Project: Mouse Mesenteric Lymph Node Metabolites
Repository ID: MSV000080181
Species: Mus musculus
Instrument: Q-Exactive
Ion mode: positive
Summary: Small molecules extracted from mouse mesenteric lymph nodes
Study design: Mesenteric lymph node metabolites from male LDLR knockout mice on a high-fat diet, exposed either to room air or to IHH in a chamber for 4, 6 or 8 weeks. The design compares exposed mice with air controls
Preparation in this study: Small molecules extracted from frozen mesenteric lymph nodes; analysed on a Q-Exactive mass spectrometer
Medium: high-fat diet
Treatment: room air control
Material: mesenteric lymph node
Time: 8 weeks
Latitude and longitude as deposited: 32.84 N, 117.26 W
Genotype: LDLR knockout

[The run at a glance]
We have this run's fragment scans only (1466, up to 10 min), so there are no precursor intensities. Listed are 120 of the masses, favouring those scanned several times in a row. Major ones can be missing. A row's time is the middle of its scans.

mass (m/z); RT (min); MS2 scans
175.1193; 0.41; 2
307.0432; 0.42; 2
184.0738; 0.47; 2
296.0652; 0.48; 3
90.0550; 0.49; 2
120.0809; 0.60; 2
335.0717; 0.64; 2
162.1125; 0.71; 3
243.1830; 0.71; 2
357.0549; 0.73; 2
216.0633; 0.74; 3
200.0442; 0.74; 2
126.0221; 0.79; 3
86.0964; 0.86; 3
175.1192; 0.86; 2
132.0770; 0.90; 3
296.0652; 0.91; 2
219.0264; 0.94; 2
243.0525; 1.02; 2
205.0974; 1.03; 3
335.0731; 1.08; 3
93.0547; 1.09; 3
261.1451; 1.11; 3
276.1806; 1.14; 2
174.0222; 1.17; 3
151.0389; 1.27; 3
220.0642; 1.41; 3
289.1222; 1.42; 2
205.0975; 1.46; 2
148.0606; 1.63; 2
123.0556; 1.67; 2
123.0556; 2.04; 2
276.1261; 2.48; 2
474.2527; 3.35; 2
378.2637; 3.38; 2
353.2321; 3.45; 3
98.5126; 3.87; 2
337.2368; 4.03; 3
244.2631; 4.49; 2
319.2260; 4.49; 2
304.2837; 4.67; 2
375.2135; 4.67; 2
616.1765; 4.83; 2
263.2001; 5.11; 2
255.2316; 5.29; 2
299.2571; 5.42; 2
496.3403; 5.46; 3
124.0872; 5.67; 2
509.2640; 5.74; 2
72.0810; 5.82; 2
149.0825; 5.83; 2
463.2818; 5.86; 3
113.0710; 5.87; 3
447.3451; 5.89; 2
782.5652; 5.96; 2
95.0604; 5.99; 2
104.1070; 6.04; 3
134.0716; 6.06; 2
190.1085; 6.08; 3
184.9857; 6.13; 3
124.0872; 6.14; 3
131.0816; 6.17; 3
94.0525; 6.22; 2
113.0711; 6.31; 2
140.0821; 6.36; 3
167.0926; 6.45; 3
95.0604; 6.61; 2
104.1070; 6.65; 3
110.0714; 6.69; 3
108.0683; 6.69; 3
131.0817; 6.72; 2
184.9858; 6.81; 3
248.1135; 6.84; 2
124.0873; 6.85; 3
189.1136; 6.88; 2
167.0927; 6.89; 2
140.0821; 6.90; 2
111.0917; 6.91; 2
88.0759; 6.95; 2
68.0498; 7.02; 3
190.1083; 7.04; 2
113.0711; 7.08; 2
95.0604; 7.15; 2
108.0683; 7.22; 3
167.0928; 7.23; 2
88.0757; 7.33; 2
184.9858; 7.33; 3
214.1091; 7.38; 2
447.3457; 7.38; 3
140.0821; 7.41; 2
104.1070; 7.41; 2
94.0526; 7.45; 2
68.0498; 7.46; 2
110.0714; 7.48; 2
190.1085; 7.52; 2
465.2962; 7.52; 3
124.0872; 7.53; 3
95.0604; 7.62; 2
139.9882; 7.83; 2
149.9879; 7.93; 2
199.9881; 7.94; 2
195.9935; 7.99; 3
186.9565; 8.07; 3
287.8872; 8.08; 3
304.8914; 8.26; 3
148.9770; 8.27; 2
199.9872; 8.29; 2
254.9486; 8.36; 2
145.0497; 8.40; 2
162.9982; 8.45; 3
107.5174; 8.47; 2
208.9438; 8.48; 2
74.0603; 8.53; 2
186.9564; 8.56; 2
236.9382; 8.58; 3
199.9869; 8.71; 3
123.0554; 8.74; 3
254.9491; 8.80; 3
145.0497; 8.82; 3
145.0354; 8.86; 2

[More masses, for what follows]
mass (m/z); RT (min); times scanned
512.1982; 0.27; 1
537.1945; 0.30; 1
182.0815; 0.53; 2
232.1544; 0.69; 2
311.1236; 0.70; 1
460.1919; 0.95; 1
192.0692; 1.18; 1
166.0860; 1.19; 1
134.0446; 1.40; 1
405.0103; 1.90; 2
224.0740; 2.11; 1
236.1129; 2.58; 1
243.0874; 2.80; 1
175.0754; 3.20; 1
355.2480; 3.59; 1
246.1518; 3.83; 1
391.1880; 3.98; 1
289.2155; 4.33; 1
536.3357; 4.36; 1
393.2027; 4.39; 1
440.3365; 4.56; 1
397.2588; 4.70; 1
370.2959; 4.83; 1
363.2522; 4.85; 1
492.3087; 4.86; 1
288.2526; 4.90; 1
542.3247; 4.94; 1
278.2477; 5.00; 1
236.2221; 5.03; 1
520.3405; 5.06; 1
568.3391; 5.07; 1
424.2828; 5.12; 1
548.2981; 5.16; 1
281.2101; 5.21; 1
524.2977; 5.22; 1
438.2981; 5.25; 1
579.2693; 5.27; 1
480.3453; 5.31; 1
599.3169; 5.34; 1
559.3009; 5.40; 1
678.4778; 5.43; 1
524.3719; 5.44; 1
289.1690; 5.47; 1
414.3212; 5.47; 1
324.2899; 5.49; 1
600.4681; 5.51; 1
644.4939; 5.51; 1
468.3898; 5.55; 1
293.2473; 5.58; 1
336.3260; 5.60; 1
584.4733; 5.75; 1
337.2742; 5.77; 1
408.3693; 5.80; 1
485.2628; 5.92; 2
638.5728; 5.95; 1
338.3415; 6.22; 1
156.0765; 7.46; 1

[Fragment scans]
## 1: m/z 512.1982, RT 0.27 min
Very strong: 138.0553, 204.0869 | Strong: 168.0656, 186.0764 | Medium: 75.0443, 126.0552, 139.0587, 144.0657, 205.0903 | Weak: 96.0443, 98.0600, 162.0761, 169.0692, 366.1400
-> Tentatively globo-H, CC(=O)NC1C(O)OC(CO)C(O)C1OC1OC(CO)C(O)C(O)C1OC1OC(C)C(O)C(O)C1O or a related isomer (C20H35NO15, [M+H-H2O]+). Confidence 0.52.
Peak formulas, by exact mass:
  m/z 75.0443 C3H7O2+
  m/z 126.0552 C6H8NO2+
  m/z 138.0553 C7H8NO2+
  m/z 144.0657 C6H10NO3+
  m/z 168.0656 C8H10NO3+
  m/z 186.0764 C8H12NO4+
  m/z 204.0869 C8H14NO5+
Possible structures for C20H35NO15 [M+H-H2O]+ (probability):
  globo-H, CC(=O)NC1C(O)OC(CO)C(O)C1OC1OC(CO)C(O)C(O)C1OC1OC(C)C(O)C(O)C1O, p=0.31
  Glycan Le-X Trisaccharide, CC(=O)NC1C(O)OC(CO)C(OC2OC(CO)C(O)C(O)C2O)C1OC1OC(C)C(O)C(O)C1O, p=0.08
  Glycan Le-A Trisaccharide, CC(=O)NC1C(O)OC(CO)C(OC2OC(C)C(O)C(O)C2O)C1OC1OC(CO)C(O)C(O)C1O, p=0.06
  other, p=0.55

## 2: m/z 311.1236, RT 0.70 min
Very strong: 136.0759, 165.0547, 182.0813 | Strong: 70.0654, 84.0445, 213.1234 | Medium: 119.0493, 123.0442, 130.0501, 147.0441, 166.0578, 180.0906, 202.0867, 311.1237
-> Level 3: C14H18N2O6 | [M+H]+ | Glutamyltyrosine or isomer | NC(CCC(O)=NC(Cc1ccc(O)cc1)C(=O)O)C(=O)O.
Peak formulas, by exact mass:
  m/z 84.0445 C4H6NO+
  m/z 119.0493 C8H7O+
  m/z 123.0442 C7H7O2+
  m/z 130.0501 C5H8NO3+
  m/z 136.0759 C8H10NO+
  m/z 147.0441 C9H7O2+
  m/z 165.0547 C9H9O3+
  m/z 182.0813 C9H12NO3+
  m/z 202.0867 C12H12NO2+
  m/z 311.1237 C14H19N2O6+ precursor

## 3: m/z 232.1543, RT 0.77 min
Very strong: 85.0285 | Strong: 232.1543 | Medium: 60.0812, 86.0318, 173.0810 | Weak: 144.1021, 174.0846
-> CAR 4:0, C11H21NO4, [M+H]+ (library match).
Peak formulas, by exact mass:
  m/z 60.0812 C3H10N+
  m/z 85.0285 C4H5O2+
  m/z 144.1021 C7H14NO2+
  m/z 173.0810 C8H13O4+
  m/z 232.1543 C11H22NO4+ precursor

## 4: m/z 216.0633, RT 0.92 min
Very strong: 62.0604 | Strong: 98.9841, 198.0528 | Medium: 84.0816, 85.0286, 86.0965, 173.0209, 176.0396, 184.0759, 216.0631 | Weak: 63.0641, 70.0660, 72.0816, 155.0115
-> [M+H]+ of C5H14NO6P, probably glycerol-3-phosphoethanolamine, NCCOP(=O)(O)OCC(O)CO. Confidence 0.87.
Peak formulas, by exact mass:
  m/z 62.0604 C2H8NO+
  m/z 70.0660 C4H8N+
  m/z 72.0816 C4H10N+
  m/z 84.0816 C5H10N+
  m/z 85.0286 C4H5O2+
  m/z 86.0965 C5H12N+
  m/z 98.9841 H4O4P+
  m/z 173.0209 C3H10O6P+
  m/z 198.0528 C5H13NO5P+
  m/z 216.0631 C5H15NO6P+ precursor
Possible structures for C5H14NO6P [M+H]+ (probability):
  glycerol-3-phosphoethanolamine, NCCOP(=O)(O)OCC(O)CO, p=0.87
  other, p=0.13

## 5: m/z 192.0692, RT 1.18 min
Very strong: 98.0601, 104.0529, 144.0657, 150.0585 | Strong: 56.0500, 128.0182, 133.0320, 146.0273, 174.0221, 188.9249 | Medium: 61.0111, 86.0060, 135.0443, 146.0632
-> [M+H]+, C7H13NO3S, C(CSC)C(NC(C)=O)C(=O)O, N-acetyl-dl-methionine [level 2].
Peak formulas, by exact mass:
  m/z 56.0500 C3H6N+
  m/z 61.0111 C2H5S+
  m/z 86.0060 C3H4NS+
  m/z 98.0601 C5H8NO+
  m/z 104.0529 C4H10NS+
  m/z 133.0320 C5H9O2S+ (piece *C(CCSC)C(=O)O)
  m/z 144.0657 C6H10NO3+
  m/z 146.0273 C5H8NO2S+
  m/z 146.0632 C6H12NOS+
  m/z 150.0585 C5H12NO2S+

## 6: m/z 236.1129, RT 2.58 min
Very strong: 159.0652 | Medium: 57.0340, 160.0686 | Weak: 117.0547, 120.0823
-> [M+NH4]+ of C9H14O6, probably triacetin, CC(=O)OCC(COC(C)=O)OC(C)=O. Confidence 0.80.
Peak formulas, by exact mass:
  m/z 57.0340 C3H5O+
  m/z 117.0547 C5H9O3+
  m/z 159.0652 C7H11O4+
Possible structures for C9H14O6 [M+NH4]+ (probability):
  triacetin, CC(=O)OCC(COC(C)=O)OC(C)=O, p=0.80
  other, p=0.20

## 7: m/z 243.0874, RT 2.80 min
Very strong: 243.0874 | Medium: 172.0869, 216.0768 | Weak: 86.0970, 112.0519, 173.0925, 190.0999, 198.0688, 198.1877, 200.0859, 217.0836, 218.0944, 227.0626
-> [M+H]+ of lumichrome (C12H10N4O2); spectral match. Cc1cc2nc3c(=O)[nH]c(=O)[nH]c3nc2cc1C.
Peak formulas, by exact mass:
  m/z 172.0869 C10H10N3+
  m/z 216.0768 C11H10N3O2+
  m/z 243.0874 C12H11N4O2+ precursor

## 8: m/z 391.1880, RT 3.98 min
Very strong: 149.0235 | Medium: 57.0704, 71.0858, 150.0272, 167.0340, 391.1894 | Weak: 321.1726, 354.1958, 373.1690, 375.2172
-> Likely Prostaglandin E2, CCCCCC(O)C=CC1C(O)CC(=O)C1CC=CCCCC(=O)O or a close isomer (C20H32O5, [M+K]+). Another ion of the same compound would help confirm this. Confidence 0.75.
Peak formulas, by exact mass:
  m/z 57.0704 C4H9+
  m/z 71.0858 C5H11+
  m/z 149.0235 C8H5O3+
  m/z 167.0340 C8H7O4+
  m/z 391.1894 C20H32KO5+ precursor

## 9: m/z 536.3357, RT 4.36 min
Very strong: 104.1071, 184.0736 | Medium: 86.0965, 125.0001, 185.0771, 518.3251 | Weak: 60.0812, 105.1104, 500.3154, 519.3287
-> Tentatively the lipid LPC 18:2;O (C26H50NO8P, [M+H]+). Confidence 0.95.
Peak formulas, by exact mass:
  m/z 60.0812 C3H10N+
  m/z 86.0965 C5H12N+
  m/z 104.1071 C5H14NO+
  m/z 125.0001 C2H6O4P+
  m/z 184.0736 C5H15NO4P+
  m/z 518.3251 C26H49NO7P+

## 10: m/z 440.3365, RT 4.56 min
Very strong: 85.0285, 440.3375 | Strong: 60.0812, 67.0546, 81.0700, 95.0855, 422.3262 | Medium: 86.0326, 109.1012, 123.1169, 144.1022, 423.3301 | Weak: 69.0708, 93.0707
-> CAR 18:2;O, C25H45NO5, [M+H]+; acylcarnitine by its class-specific fragments.
Peak formulas, by exact mass:
  m/z 60.0812 C3H10N+
  m/z 67.0546 C5H7+
  m/z 69.0708 C5H9+
  m/z 81.0700 C6H9+
  m/z 85.0285 C4H5O2+
  m/z 93.0707 C7H9+
  m/z 95.0855 C7H11+
  m/z 109.1012 C8H13+
  m/z 123.1169 C9H15+
  m/z 144.1022 C7H14NO2+
  m/z 422.3262 C25H44NO4+
  m/z 440.3375 C25H46NO5+ precursor

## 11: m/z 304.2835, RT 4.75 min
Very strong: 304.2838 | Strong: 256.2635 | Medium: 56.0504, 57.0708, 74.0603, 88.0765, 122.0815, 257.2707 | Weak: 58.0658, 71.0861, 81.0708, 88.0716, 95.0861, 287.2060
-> Tentatively N,N-bis(2-hydroxyethyl)tridecan-1-amine oxide, CCCCCCCCCCCCC[N+]([O-])(CCO)CCO or a related isomer (C17H37NO3, [M+H]+). Confidence 0.52. Likely class: Organonitrogen compounds.
Peak formulas, by exact mass:
  m/z 56.0504 C3H6N+
  m/z 57.0708 C4H9+
  m/z 58.0658 C3H8N+
  m/z 71.0861 C5H11+
  m/z 74.0603 C3H8NO+
  m/z 81.0708 C6H9+
  m/z 88.0765 C4H10NO+
  m/z 95.0861 C7H11+
  m/z 122.0815 C4H12NO3+
  m/z 256.2635 C16H34NO+
  m/z 304.2838 C17H38NO3+ precursor

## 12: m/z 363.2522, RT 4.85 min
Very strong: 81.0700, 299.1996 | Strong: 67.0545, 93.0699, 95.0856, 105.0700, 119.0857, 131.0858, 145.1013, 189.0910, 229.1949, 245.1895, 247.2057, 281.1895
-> Tentatively CCCCCC(O)C=CC1C(O)CC(=O)C1CC=CCCCC(=O)OCC or a related isomer (C22H36O5, [M+H-H2O]+). Confidence 0.51.
Peak formulas, by exact mass:
  m/z 67.0545 C5H7+
  m/z 81.0700 C6H9+
  m/z 93.0699 C7H9+
  m/z 95.0856 C7H11+
  m/z 105.0700 C8H9+
  m/z 119.0857 C9H11+
  m/z 131.0858 C10H11+
  m/z 145.1013 C11H13+
  m/z 189.0910 C12H13O2+
  m/z 229.1949 C17H25+
  m/z 245.1895 C17H25O+
  m/z 247.2057 C17H27O+
  m/z 281.1895 C20H25O+
  m/z 299.1996 C20H27O2+
Possible structures for C22H36O5 [M+H-H2O]+ (probability):
  CCCCCC(O)C=CC1C(O)CC(=O)C1CC=CCCCC(=O)OCC, p=0.41
  other, p=0.59

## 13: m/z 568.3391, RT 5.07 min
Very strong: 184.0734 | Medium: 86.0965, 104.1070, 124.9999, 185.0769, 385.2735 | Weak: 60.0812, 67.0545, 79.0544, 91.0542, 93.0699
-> Level 3: LPC 22:6 | C30H50NO7P | [M+H]+.
Peak formulas, by exact mass:
  m/z 86.0965 C5H12N+
  m/z 104.1070 C5H14NO+
  m/z 124.9999 C2H6O4P+
  m/z 184.0734 C5H15NO4P+

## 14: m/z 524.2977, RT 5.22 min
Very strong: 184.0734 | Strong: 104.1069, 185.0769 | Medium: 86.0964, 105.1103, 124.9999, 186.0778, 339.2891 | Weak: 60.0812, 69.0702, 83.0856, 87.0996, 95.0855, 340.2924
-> Tentatively the lipid PC 16:1;O (C24H46NO9P, [M+H]+). Confidence 0.69.
Peak formulas, by exact mass:
  m/z 86.0964 C5H12N+
  m/z 104.1069 C5H14NO+
  m/z 124.9999 C2H6O4P+
  m/z 184.0734 C5H15NO4P+
  m/z 339.2891 C21H39O3+

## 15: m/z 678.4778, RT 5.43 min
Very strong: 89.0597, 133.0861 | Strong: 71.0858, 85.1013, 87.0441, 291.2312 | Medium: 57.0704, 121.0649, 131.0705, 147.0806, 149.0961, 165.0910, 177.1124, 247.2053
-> Tentatively CCCCCCCCCc1ccc(OCCOCCOCCOCCOCCOCCOCCOCCOCCOCCO)cc1 or a related isomer (C35H64O11, [M+NH4]+). Confidence 0.52.
Peak formulas, by exact mass:
  m/z 57.0704 C4H9+
  m/z 71.0858 C5H11+
  m/z 85.1013 C6H13+
  m/z 87.0441 C4H7O2+
  m/z 89.0597 C4H9O2+
  m/z 121.0649 C8H9O+
  m/z 131.0705 C6H11O3+
  m/z 133.0861 C6H13O3+
  m/z 147.0806 C10H11O+
  m/z 149.0961 C10H13O+
  m/z 165.0910 C10H13O2+
  m/z 177.1124 C8H17O4+
  m/z 247.2053 C17H27O+
  m/z 291.2312 C19H31O2+
Possible structures for C35H64O11 [M+NH4]+ (probability):
  CCCCCCCCCc1ccc(OCCOCCOCCOCCOCCOCCOCCOCCOCCOCCO)cc1, p=0.18
  CCCCCCC(C)(C)c1ccc(OCCOCCOCCOCCOCCOCCOCCOCCOCCOCCO)cc1, p=0.14
  CC(C)CC(C)CC(C)c1ccc(OCCOCCOCCOCCOCCOCCOCCOCCOCCOCCO)cc1, p=0.06
  other, p=0.62

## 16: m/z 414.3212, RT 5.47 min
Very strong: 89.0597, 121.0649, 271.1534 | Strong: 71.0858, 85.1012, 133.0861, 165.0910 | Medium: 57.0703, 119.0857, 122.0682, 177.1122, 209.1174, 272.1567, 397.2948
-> Tentatively nonoxynol 4, CCCCCCCCCc1ccc(OCCOCCOCCOCCO)cc1 or a related isomer (C23H40O5, [M+NH4]+). Confidence 0.51.
Peak formulas, by exact mass:
  m/z 57.0703 C4H9+
  m/z 71.0858 C5H11+
  m/z 85.1012 C6H13+
  m/z 119.0857 C9H11+
  m/z 121.0649 C8H9O+
  m/z 165.0910 C10H13O2+
  m/z 209.1174 C12H17O3+
  m/z 271.1534 C14H23O5+
  m/z 397.2948 C23H41O5+

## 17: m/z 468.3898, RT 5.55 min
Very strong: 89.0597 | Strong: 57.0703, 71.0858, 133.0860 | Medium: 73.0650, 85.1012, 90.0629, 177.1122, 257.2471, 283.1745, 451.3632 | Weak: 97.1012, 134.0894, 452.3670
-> Tentatively Hexaethylene glycol monododecyl ether, CCCCCCCCCCCCOCCOCCOCCOCCOCCOCCO or a related isomer (C24H50O7, [M+NH4]+). Confidence 0.57.
Peak formulas, by exact mass:
  m/z 57.0703 C4H9+
  m/z 71.0858 C5H11+
  m/z 73.0650 C4H9O+
  m/z 85.1012 C6H13+
  m/z 257.2471 C16H33O2+
  m/z 283.1745 C12H27O7+
  m/z 451.3632 C24H51O7+

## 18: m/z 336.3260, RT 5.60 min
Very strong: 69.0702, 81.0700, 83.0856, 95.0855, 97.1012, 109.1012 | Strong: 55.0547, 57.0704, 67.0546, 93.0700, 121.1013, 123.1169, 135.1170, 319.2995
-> Tentatively the lipid FA 22:2 amide (C22H41NO, [M+H]+). Confidence 0.61.
Peak formulas, by exact mass:
  m/z 55.0547 C4H7+
  m/z 57.0704 C4H9+
  m/z 67.0546 C5H7+
  m/z 69.0702 C5H9+
  m/z 81.0700 C6H9+
  m/z 83.0856 C6H11+
  m/z 93.0700 C7H9+
  m/z 95.0855 C7H11+
  m/z 97.1012 C7H13+
  m/z 109.1012 C8H13+
  m/z 121.1013 C9H13+
  m/z 123.1169 C9H15+
  m/z 135.1170 C10H15+
  m/z 319.2995 C22H39O+

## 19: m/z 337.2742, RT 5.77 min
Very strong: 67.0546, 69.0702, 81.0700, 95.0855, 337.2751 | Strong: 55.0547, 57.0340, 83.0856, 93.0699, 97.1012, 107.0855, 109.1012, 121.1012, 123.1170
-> Likely the lipid MG 18:2 (C21H38O4, [M+H-H2O]+). Confidence 0.70.
Peak formulas, by exact mass:
  m/z 55.0547 C4H7+
  m/z 57.0340 C3H5O+
  m/z 67.0546 C5H7+
  m/z 69.0702 C5H9+
  m/z 81.0700 C6H9+
  m/z 83.0856 C6H11+
  m/z 93.0699 C7H9+
  m/z 95.0855 C7H11+
  m/z 97.1012 C7H13+
  m/z 107.0855 C8H11+
  m/z 109.1012 C8H13+
  m/z 121.1012 C9H13+
  m/z 123.1170 C9H15+
  m/z 337.2751 C21H37O3+ precursor

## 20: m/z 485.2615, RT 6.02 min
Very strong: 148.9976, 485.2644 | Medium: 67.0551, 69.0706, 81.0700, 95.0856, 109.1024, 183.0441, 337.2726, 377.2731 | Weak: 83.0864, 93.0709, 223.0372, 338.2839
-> Tentatively CCCCCC=CCC=CCCCCCCCC(=O)OCC(O)COP(=O)(O)OCC or a related isomer (C23H43O7P, [M+Na]+). Confidence 0.52.
Peak formulas, by exact mass:
  m/z 67.0551 C5H7+
  m/z 69.0706 C5H9+
  m/z 81.0700 C6H9+
  m/z 83.0864 C6H11+
  m/z 93.0709 C7H9+
  m/z 95.0856 C7H11+
  m/z 109.1024 C8H13+
  m/z 148.9976 C2H7NaO4P+
  m/z 183.0441 C12H7O2+
  m/z 485.2644 C23H43NaO7P+ precursor
Possible structures for C23H43O7P [M+Na]+ (probability):
  CCCCCC=CCC=CCCCCCCCC(=O)OCC(O)COP(=O)(O)OCC, p=0.38
  CCCCCC=CCC=CCCCCCCCC(=O)OCC(O)COP(=O)(OC)OC (in silico), p=0.08
  other, p=0.54

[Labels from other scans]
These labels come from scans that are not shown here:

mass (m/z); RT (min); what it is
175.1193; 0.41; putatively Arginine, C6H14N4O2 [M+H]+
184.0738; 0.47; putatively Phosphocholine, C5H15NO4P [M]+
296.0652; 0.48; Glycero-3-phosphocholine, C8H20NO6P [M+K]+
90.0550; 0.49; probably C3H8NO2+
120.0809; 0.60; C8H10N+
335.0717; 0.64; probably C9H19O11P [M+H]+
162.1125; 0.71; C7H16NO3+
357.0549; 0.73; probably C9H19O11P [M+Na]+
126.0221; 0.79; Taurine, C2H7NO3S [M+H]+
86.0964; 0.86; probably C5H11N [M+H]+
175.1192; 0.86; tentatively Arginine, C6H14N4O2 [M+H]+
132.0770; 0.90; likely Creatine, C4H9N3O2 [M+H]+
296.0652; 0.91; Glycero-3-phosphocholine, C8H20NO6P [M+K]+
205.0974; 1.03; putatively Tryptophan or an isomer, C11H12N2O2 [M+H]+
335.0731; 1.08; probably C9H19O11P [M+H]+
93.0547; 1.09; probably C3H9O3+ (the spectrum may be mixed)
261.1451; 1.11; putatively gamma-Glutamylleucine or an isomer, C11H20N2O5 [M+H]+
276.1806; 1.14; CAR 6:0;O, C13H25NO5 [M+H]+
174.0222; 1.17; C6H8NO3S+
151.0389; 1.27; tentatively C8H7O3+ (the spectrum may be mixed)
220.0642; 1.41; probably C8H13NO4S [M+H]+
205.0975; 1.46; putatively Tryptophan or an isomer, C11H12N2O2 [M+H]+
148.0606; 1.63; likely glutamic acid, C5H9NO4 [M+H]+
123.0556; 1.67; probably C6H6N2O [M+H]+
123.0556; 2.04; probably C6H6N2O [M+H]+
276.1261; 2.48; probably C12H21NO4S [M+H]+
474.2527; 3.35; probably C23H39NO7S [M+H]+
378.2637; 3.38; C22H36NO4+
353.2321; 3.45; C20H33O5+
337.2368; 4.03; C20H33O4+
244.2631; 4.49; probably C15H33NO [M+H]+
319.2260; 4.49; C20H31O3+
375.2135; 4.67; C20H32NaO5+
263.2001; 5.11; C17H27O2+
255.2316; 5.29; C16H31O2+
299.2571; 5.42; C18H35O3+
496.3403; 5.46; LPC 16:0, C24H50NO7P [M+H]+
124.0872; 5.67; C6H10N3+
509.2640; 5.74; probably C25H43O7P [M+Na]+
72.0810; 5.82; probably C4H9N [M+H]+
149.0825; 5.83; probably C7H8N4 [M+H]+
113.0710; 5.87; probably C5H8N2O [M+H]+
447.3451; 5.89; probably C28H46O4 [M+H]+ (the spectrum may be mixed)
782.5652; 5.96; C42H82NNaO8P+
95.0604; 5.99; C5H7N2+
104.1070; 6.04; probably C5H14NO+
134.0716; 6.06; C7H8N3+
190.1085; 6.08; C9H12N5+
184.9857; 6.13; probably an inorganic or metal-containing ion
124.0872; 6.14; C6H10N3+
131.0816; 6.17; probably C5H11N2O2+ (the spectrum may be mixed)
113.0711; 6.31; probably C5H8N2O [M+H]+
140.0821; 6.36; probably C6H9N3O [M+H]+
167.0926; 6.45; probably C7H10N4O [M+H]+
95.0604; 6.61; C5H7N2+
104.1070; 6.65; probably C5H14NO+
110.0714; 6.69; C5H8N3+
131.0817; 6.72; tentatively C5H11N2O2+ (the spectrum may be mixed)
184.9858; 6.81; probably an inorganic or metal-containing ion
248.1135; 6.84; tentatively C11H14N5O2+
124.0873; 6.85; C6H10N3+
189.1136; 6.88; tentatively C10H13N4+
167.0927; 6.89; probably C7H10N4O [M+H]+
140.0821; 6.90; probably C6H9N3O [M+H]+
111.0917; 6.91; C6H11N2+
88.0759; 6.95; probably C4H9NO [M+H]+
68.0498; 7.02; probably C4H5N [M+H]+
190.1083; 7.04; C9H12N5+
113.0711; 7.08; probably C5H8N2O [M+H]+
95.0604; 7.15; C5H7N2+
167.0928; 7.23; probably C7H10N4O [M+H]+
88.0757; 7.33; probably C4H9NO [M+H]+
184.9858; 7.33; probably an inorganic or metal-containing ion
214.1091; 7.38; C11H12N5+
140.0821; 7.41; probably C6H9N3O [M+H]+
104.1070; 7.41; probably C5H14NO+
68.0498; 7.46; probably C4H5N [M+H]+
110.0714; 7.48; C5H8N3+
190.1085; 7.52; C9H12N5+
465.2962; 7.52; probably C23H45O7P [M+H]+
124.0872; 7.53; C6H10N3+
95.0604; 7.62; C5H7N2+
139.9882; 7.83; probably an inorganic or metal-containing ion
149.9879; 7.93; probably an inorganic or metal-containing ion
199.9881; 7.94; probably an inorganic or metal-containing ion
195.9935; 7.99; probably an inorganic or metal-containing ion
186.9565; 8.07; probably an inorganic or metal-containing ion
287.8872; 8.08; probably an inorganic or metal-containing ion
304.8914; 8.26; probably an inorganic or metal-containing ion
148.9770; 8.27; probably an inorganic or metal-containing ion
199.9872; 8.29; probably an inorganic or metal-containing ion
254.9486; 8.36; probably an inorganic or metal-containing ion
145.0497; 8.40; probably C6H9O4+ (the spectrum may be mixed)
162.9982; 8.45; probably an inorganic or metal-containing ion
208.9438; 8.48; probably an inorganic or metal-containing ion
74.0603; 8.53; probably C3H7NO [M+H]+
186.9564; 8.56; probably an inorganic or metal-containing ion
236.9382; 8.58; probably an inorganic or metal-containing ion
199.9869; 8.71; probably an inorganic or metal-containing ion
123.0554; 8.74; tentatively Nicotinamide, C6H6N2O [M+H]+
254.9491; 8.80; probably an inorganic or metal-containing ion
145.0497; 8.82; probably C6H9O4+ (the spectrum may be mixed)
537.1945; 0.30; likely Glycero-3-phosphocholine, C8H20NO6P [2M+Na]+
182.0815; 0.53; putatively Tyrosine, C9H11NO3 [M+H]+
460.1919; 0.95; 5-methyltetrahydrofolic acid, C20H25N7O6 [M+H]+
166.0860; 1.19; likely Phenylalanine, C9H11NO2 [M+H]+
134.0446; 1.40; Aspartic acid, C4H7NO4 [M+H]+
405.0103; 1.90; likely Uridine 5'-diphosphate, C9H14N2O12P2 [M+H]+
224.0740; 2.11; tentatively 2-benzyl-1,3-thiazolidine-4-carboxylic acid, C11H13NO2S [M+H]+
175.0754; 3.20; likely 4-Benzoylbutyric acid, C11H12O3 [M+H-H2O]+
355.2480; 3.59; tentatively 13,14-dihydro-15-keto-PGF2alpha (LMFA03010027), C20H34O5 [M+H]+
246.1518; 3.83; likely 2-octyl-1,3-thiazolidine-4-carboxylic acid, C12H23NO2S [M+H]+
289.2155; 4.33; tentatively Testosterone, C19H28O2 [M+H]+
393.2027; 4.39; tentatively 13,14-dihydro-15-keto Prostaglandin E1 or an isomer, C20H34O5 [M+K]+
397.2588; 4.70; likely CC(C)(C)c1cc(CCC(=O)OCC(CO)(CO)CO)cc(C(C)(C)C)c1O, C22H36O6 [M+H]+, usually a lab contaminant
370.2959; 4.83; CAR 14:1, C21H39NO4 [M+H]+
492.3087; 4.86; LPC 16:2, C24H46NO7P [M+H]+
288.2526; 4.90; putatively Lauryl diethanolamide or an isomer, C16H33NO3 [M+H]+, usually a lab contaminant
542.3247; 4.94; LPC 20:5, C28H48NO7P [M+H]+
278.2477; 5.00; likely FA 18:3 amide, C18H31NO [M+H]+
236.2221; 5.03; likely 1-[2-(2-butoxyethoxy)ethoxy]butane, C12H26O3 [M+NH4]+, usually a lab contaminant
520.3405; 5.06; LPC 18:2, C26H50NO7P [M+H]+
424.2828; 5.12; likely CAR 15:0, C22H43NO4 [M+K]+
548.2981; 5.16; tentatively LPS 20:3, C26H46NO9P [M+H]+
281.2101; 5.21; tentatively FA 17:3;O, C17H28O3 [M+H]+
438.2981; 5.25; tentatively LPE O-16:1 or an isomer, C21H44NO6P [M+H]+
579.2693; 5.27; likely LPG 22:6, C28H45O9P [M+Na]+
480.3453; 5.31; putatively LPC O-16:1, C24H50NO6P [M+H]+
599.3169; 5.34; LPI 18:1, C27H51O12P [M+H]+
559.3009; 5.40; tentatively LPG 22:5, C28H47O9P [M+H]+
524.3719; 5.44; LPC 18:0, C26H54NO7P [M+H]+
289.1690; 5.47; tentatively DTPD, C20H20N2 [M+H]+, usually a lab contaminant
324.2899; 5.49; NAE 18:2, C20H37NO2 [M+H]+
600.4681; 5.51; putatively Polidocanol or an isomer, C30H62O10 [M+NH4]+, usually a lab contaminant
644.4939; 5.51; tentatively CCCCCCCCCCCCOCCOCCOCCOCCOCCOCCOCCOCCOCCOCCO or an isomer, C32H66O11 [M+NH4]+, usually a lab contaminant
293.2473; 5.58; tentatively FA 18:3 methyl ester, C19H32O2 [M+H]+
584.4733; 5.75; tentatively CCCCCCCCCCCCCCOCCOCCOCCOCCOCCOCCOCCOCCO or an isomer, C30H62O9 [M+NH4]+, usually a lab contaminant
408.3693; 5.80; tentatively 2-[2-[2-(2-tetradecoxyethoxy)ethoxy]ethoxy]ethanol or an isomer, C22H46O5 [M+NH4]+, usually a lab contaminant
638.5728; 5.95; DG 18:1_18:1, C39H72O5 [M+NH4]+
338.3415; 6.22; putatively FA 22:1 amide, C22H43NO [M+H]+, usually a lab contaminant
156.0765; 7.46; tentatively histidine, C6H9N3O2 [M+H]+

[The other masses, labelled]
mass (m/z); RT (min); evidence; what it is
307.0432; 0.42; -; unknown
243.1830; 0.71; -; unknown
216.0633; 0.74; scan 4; likely glycerol-3-phosphoethanolamine, C5H14NO6P [M+H]+
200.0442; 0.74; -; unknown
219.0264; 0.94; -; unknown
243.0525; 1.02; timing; probably [M+K]+ of the molecule that gives 205.0974 (putatively Tryptophan or an isomer)
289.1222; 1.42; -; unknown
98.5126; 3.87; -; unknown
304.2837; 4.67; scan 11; tentatively N,N-bis(2-hydroxyethyl)tridecan-1-amine oxide or an isomer, C17H37NO3 [M+H]+, usually a lab contaminant
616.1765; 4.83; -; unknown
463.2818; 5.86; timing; probably [M+H]+ of the molecule that gives 485.2628 (tentatively CCCCCC=CCC=CCCCCCCCC(=O)OCC(O)COP(=O)(O)OCC or an isomer)
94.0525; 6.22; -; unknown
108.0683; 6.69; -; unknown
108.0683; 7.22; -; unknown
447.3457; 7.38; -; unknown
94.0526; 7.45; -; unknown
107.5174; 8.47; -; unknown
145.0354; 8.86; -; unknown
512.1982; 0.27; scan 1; tentatively globo-H or an isomer, C20H35NO15 [M+H-H2O]+
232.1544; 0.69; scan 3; putatively CAR 4:0, C11H21NO4 [M+H]+
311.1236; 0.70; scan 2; tentatively Glutamyltyrosine or an isomer, C14H18N2O6 [M+H]+
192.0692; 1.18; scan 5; putatively N-acetyl-dl-methionine, C7H13NO3S [M+H]+
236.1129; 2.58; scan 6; likely triacetin, C9H14O6 [M+NH4]+
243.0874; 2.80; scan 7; putatively lumichrome, C12H10N4O2 [M+H]+
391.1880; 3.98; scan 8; likely Prostaglandin E2 or an isomer, C20H32O5 [M+K]+
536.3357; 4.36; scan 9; tentatively LPC 18:2;O, C26H50NO8P [M+H]+
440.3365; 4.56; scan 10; CAR 18:2;O, C25H45NO5 [M+H]+
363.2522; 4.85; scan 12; tentatively CCCCCC(O)C=CC1C(O)CC(=O)C1CC=CCCCC(=O)OCC or an isomer, C22H36O5 [M+H-H2O]+
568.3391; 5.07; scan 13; LPC 22:6, C30H50NO7P [M+H]+
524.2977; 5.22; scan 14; tentatively PC 16:1;O, C24H46NO9P [M+H]+
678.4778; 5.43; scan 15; tentatively CCCCCCCCCc1ccc(OCCOCCOCCOCCOCCOCCOCCOCCOCCOCCO)cc1 or an isomer, C35H64O11 [M+NH4]+, usually a lab contaminant
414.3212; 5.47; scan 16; tentatively nonoxynol 4 or an isomer, C23H40O5 [M+NH4]+, usually a lab contaminant
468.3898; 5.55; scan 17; tentatively Hexaethylene glycol monododecyl ether or an isomer, C24H50O7 [M+NH4]+, usually a lab contaminant
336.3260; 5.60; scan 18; tentatively FA 22:2 amide, C22H41NO [M+H]+, usually a lab contaminant
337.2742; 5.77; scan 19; likely MG 18:2, C21H38O4 [M+H-H2O]+
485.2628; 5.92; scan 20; tentatively CCCCCC=CCC=CCCCCCCCC(=O)OCC(O)COP(=O)(O)OCC or an isomer, C23H43O7P [M+Na]+

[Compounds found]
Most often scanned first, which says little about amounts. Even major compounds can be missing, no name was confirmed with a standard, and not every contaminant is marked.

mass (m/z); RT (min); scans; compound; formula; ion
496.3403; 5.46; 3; LPC 16:0; C24H50NO7P; [M+H]+
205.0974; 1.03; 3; putatively Tryptophan or an isomer; C11H12N2O2; [M+H]+
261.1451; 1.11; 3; putatively gamma-Glutamylleucine or an isomer; C11H20N2O5; [M+H]+
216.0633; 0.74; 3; likely glycerol-3-phosphoethanolamine; C5H14NO6P; [M+H]+
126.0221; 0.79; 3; Taurine; C2H7NO3S; [M+H]+
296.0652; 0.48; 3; Glycero-3-phosphocholine; C8H20NO6P; [M+K]+
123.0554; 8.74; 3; tentatively Nicotinamide; C6H6N2O; [M+H]+
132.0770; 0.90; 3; likely Creatine; C4H9N3O2; [M+H]+
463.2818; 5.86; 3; tentatively CCCCCC=CCC=CCCCCCCCC(=O)OCC(O)COP(=O)(O)OCC or an isomer; C23H43O7P; probably [M+H]+
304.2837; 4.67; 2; tentatively N,N-bis(2-hydroxyethyl)tridecan-1-amine oxide or an isomer, usually a lab contaminant; C17H37NO3; [M+H]+
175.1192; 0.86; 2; tentatively Arginine; C6H14N4O2; [M+H]+
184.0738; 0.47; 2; putatively Phosphocholine; C5H15NO4P; [M]+
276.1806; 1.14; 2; CAR 6:0;O; C13H25NO5; [M+H]+
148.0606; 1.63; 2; likely glutamic acid; C5H9NO4; [M+H]+
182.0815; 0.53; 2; putatively Tyrosine; C9H11NO3; [M+H]+
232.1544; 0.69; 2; putatively CAR 4:0; C11H21NO4; [M+H]+
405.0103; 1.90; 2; likely Uridine 5'-diphosphate; C9H14N2O12P2; [M+H]+
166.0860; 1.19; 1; likely Phenylalanine; C9H11NO2; [M+H]+
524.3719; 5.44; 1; LPC 18:0; C26H54NO7P; [M+H]+
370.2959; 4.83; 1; CAR 14:1; C21H39NO4; [M+H]+
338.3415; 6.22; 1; putatively FA 22:1 amide, usually a lab contaminant; C22H43NO; [M+H]+
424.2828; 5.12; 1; likely CAR 15:0; C22H43NO4; [M+K]+
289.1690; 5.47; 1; tentatively DTPD, usually a lab contaminant; C20H20N2; [M+H]+
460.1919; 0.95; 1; 5-methyltetrahydrofolic acid; C20H25N7O6; [M+H]+
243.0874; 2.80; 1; putatively lumichrome; C12H10N4O2; [M+H]+
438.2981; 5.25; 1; tentatively LPE O-16:1 or an isomer; C21H44NO6P; [M+H]+
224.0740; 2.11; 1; tentatively 2-benzyl-1,3-thiazolidine-4-carboxylic acid; C11H13NO2S; [M+H]+
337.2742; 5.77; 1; likely MG 18:2; C21H38O4; [M+H-H2O]+
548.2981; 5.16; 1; tentatively LPS 20:3; C26H46NO9P; [M+H]+
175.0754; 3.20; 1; likely 4-Benzoylbutyric acid; C11H12O3; [M+H-H2O]+
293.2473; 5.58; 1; tentatively FA 18:3 methyl ester; C19H32O2; [M+H]+
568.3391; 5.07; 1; LPC 22:6; C30H50NO7P; [M+H]+
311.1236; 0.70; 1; tentatively Glutamyltyrosine or an isomer; C14H18N2O6; [M+H]+
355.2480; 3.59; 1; tentatively 13,14-dihydro-15-keto-PGF2alpha (LMFA03010027); C20H34O5; [M+H]+
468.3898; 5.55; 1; tentatively Hexaethylene glycol monododecyl ether or an isomer, usually a lab contaminant; C24H50O7; [M+NH4]+
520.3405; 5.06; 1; LPC 18:2; C26H50NO7P; [M+H]+
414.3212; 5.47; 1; tentatively nonoxynol 4 or an isomer, usually a lab contaminant; C23H40O5; [M+NH4]+
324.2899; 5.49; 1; NAE 18:2; C20H37NO2; [M+H]+
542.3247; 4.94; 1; LPC 20:5; C28H48NO7P; [M+H]+
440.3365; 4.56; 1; CAR 18:2;O; C25H45NO5; [M+H]+
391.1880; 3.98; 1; likely Prostaglandin E2 or an isomer; C20H32O5; [M+K]+
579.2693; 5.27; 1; likely LPG 22:6; C28H45O9P; [M+Na]+
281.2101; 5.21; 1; tentatively FA 17:3;O; C17H28O3; [M+H]+
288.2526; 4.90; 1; putatively Lauryl diethanolamide or an isomer, usually a lab contaminant; C16H33NO3; [M+H]+
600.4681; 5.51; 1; putatively Polidocanol or an isomer, usually a lab contaminant; C30H62O10; [M+NH4]+
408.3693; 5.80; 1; tentatively 2-[2-[2-(2-tetradecoxyethoxy)ethoxy]ethoxy]ethanol or an isomer, usually a lab contaminant; C22H46O5; [M+NH4]+
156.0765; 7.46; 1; tentatively histidine; C6H9N3O2; [M+H]+
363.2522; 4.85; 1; tentatively CCCCCC(O)C=CC1C(O)CC(=O)C1CC=CCCCC(=O)OCC or an isomer; C22H36O5; [M+H-H2O]+
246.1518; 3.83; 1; likely 2-octyl-1,3-thiazolidine-4-carboxylic acid; C12H23NO2S; [M+H]+
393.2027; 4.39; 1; tentatively 13,14-dihydro-15-keto Prostaglandin E1 or an isomer; C20H34O5; [M+K]+
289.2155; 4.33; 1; tentatively Testosterone; C19H28O2; [M+H]+
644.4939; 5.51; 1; tentatively CCCCCCCCCCCCOCCOCCOCCOCCOCCOCCOCCOCCOCCOCCO or an isomer, usually a lab contaminant; C32H66O11; [M+NH4]+
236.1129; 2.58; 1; likely triacetin; C9H14O6; [M+NH4]+
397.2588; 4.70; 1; likely CC(C)(C)c1cc(CCC(=O)OCC(CO)(CO)CO)cc(C(C)(C)C)c1O, usually a lab contaminant; C22H36O6; [M+H]+
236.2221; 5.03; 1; likely 1-[2-(2-butoxyethoxy)ethoxy]butane, usually a lab contaminant; C12H26O3; [M+NH4]+
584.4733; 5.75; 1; tentatively CCCCCCCCCCCCCCOCCOCCOCCOCCOCCOCCOCCOCCO or an isomer, usually a lab contaminant; C30H62O9; [M+NH4]+
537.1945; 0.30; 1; likely Glycero-3-phosphocholine; C8H20NO6P; [2M+Na]+
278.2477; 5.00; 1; likely FA 18:3 amide; C18H31NO; [M+H]+
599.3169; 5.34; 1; LPI 18:1; C27H51O12P; [M+H]+
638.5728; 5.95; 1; DG 18:1_18:1; C39H72O5; [M+NH4]+
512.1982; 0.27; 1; tentatively globo-H or an isomer; C20H35NO15; [M+H-H2O]+
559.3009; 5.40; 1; tentatively LPG 22:5; C28H47O9P; [M+H]+
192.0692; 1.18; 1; putatively N-acetyl-dl-methionine; C7H13NO3S; [M+H]+
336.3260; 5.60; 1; tentatively FA 22:2 amide, usually a lab contaminant; C22H41NO; [M+H]+
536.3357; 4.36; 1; tentatively LPC 18:2;O; C26H50NO8P; [M+H]+
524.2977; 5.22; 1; tentatively PC 16:1;O; C24H46NO9P; [M+H]+
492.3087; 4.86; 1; LPC 16:2; C24H46NO7P; [M+H]+
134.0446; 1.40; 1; Aspartic acid; C4H7NO4; [M+H]+
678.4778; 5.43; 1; tentatively CCCCCCCCCc1ccc(OCCOCCOCCOCCOCCOCCOCCOCCOCCOCCO)cc1 or an isomer, usually a lab contaminant; C35H64O11; [M+NH4]+
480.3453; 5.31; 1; putatively LPC O-16:1; C24H50NO6P; [M+H]+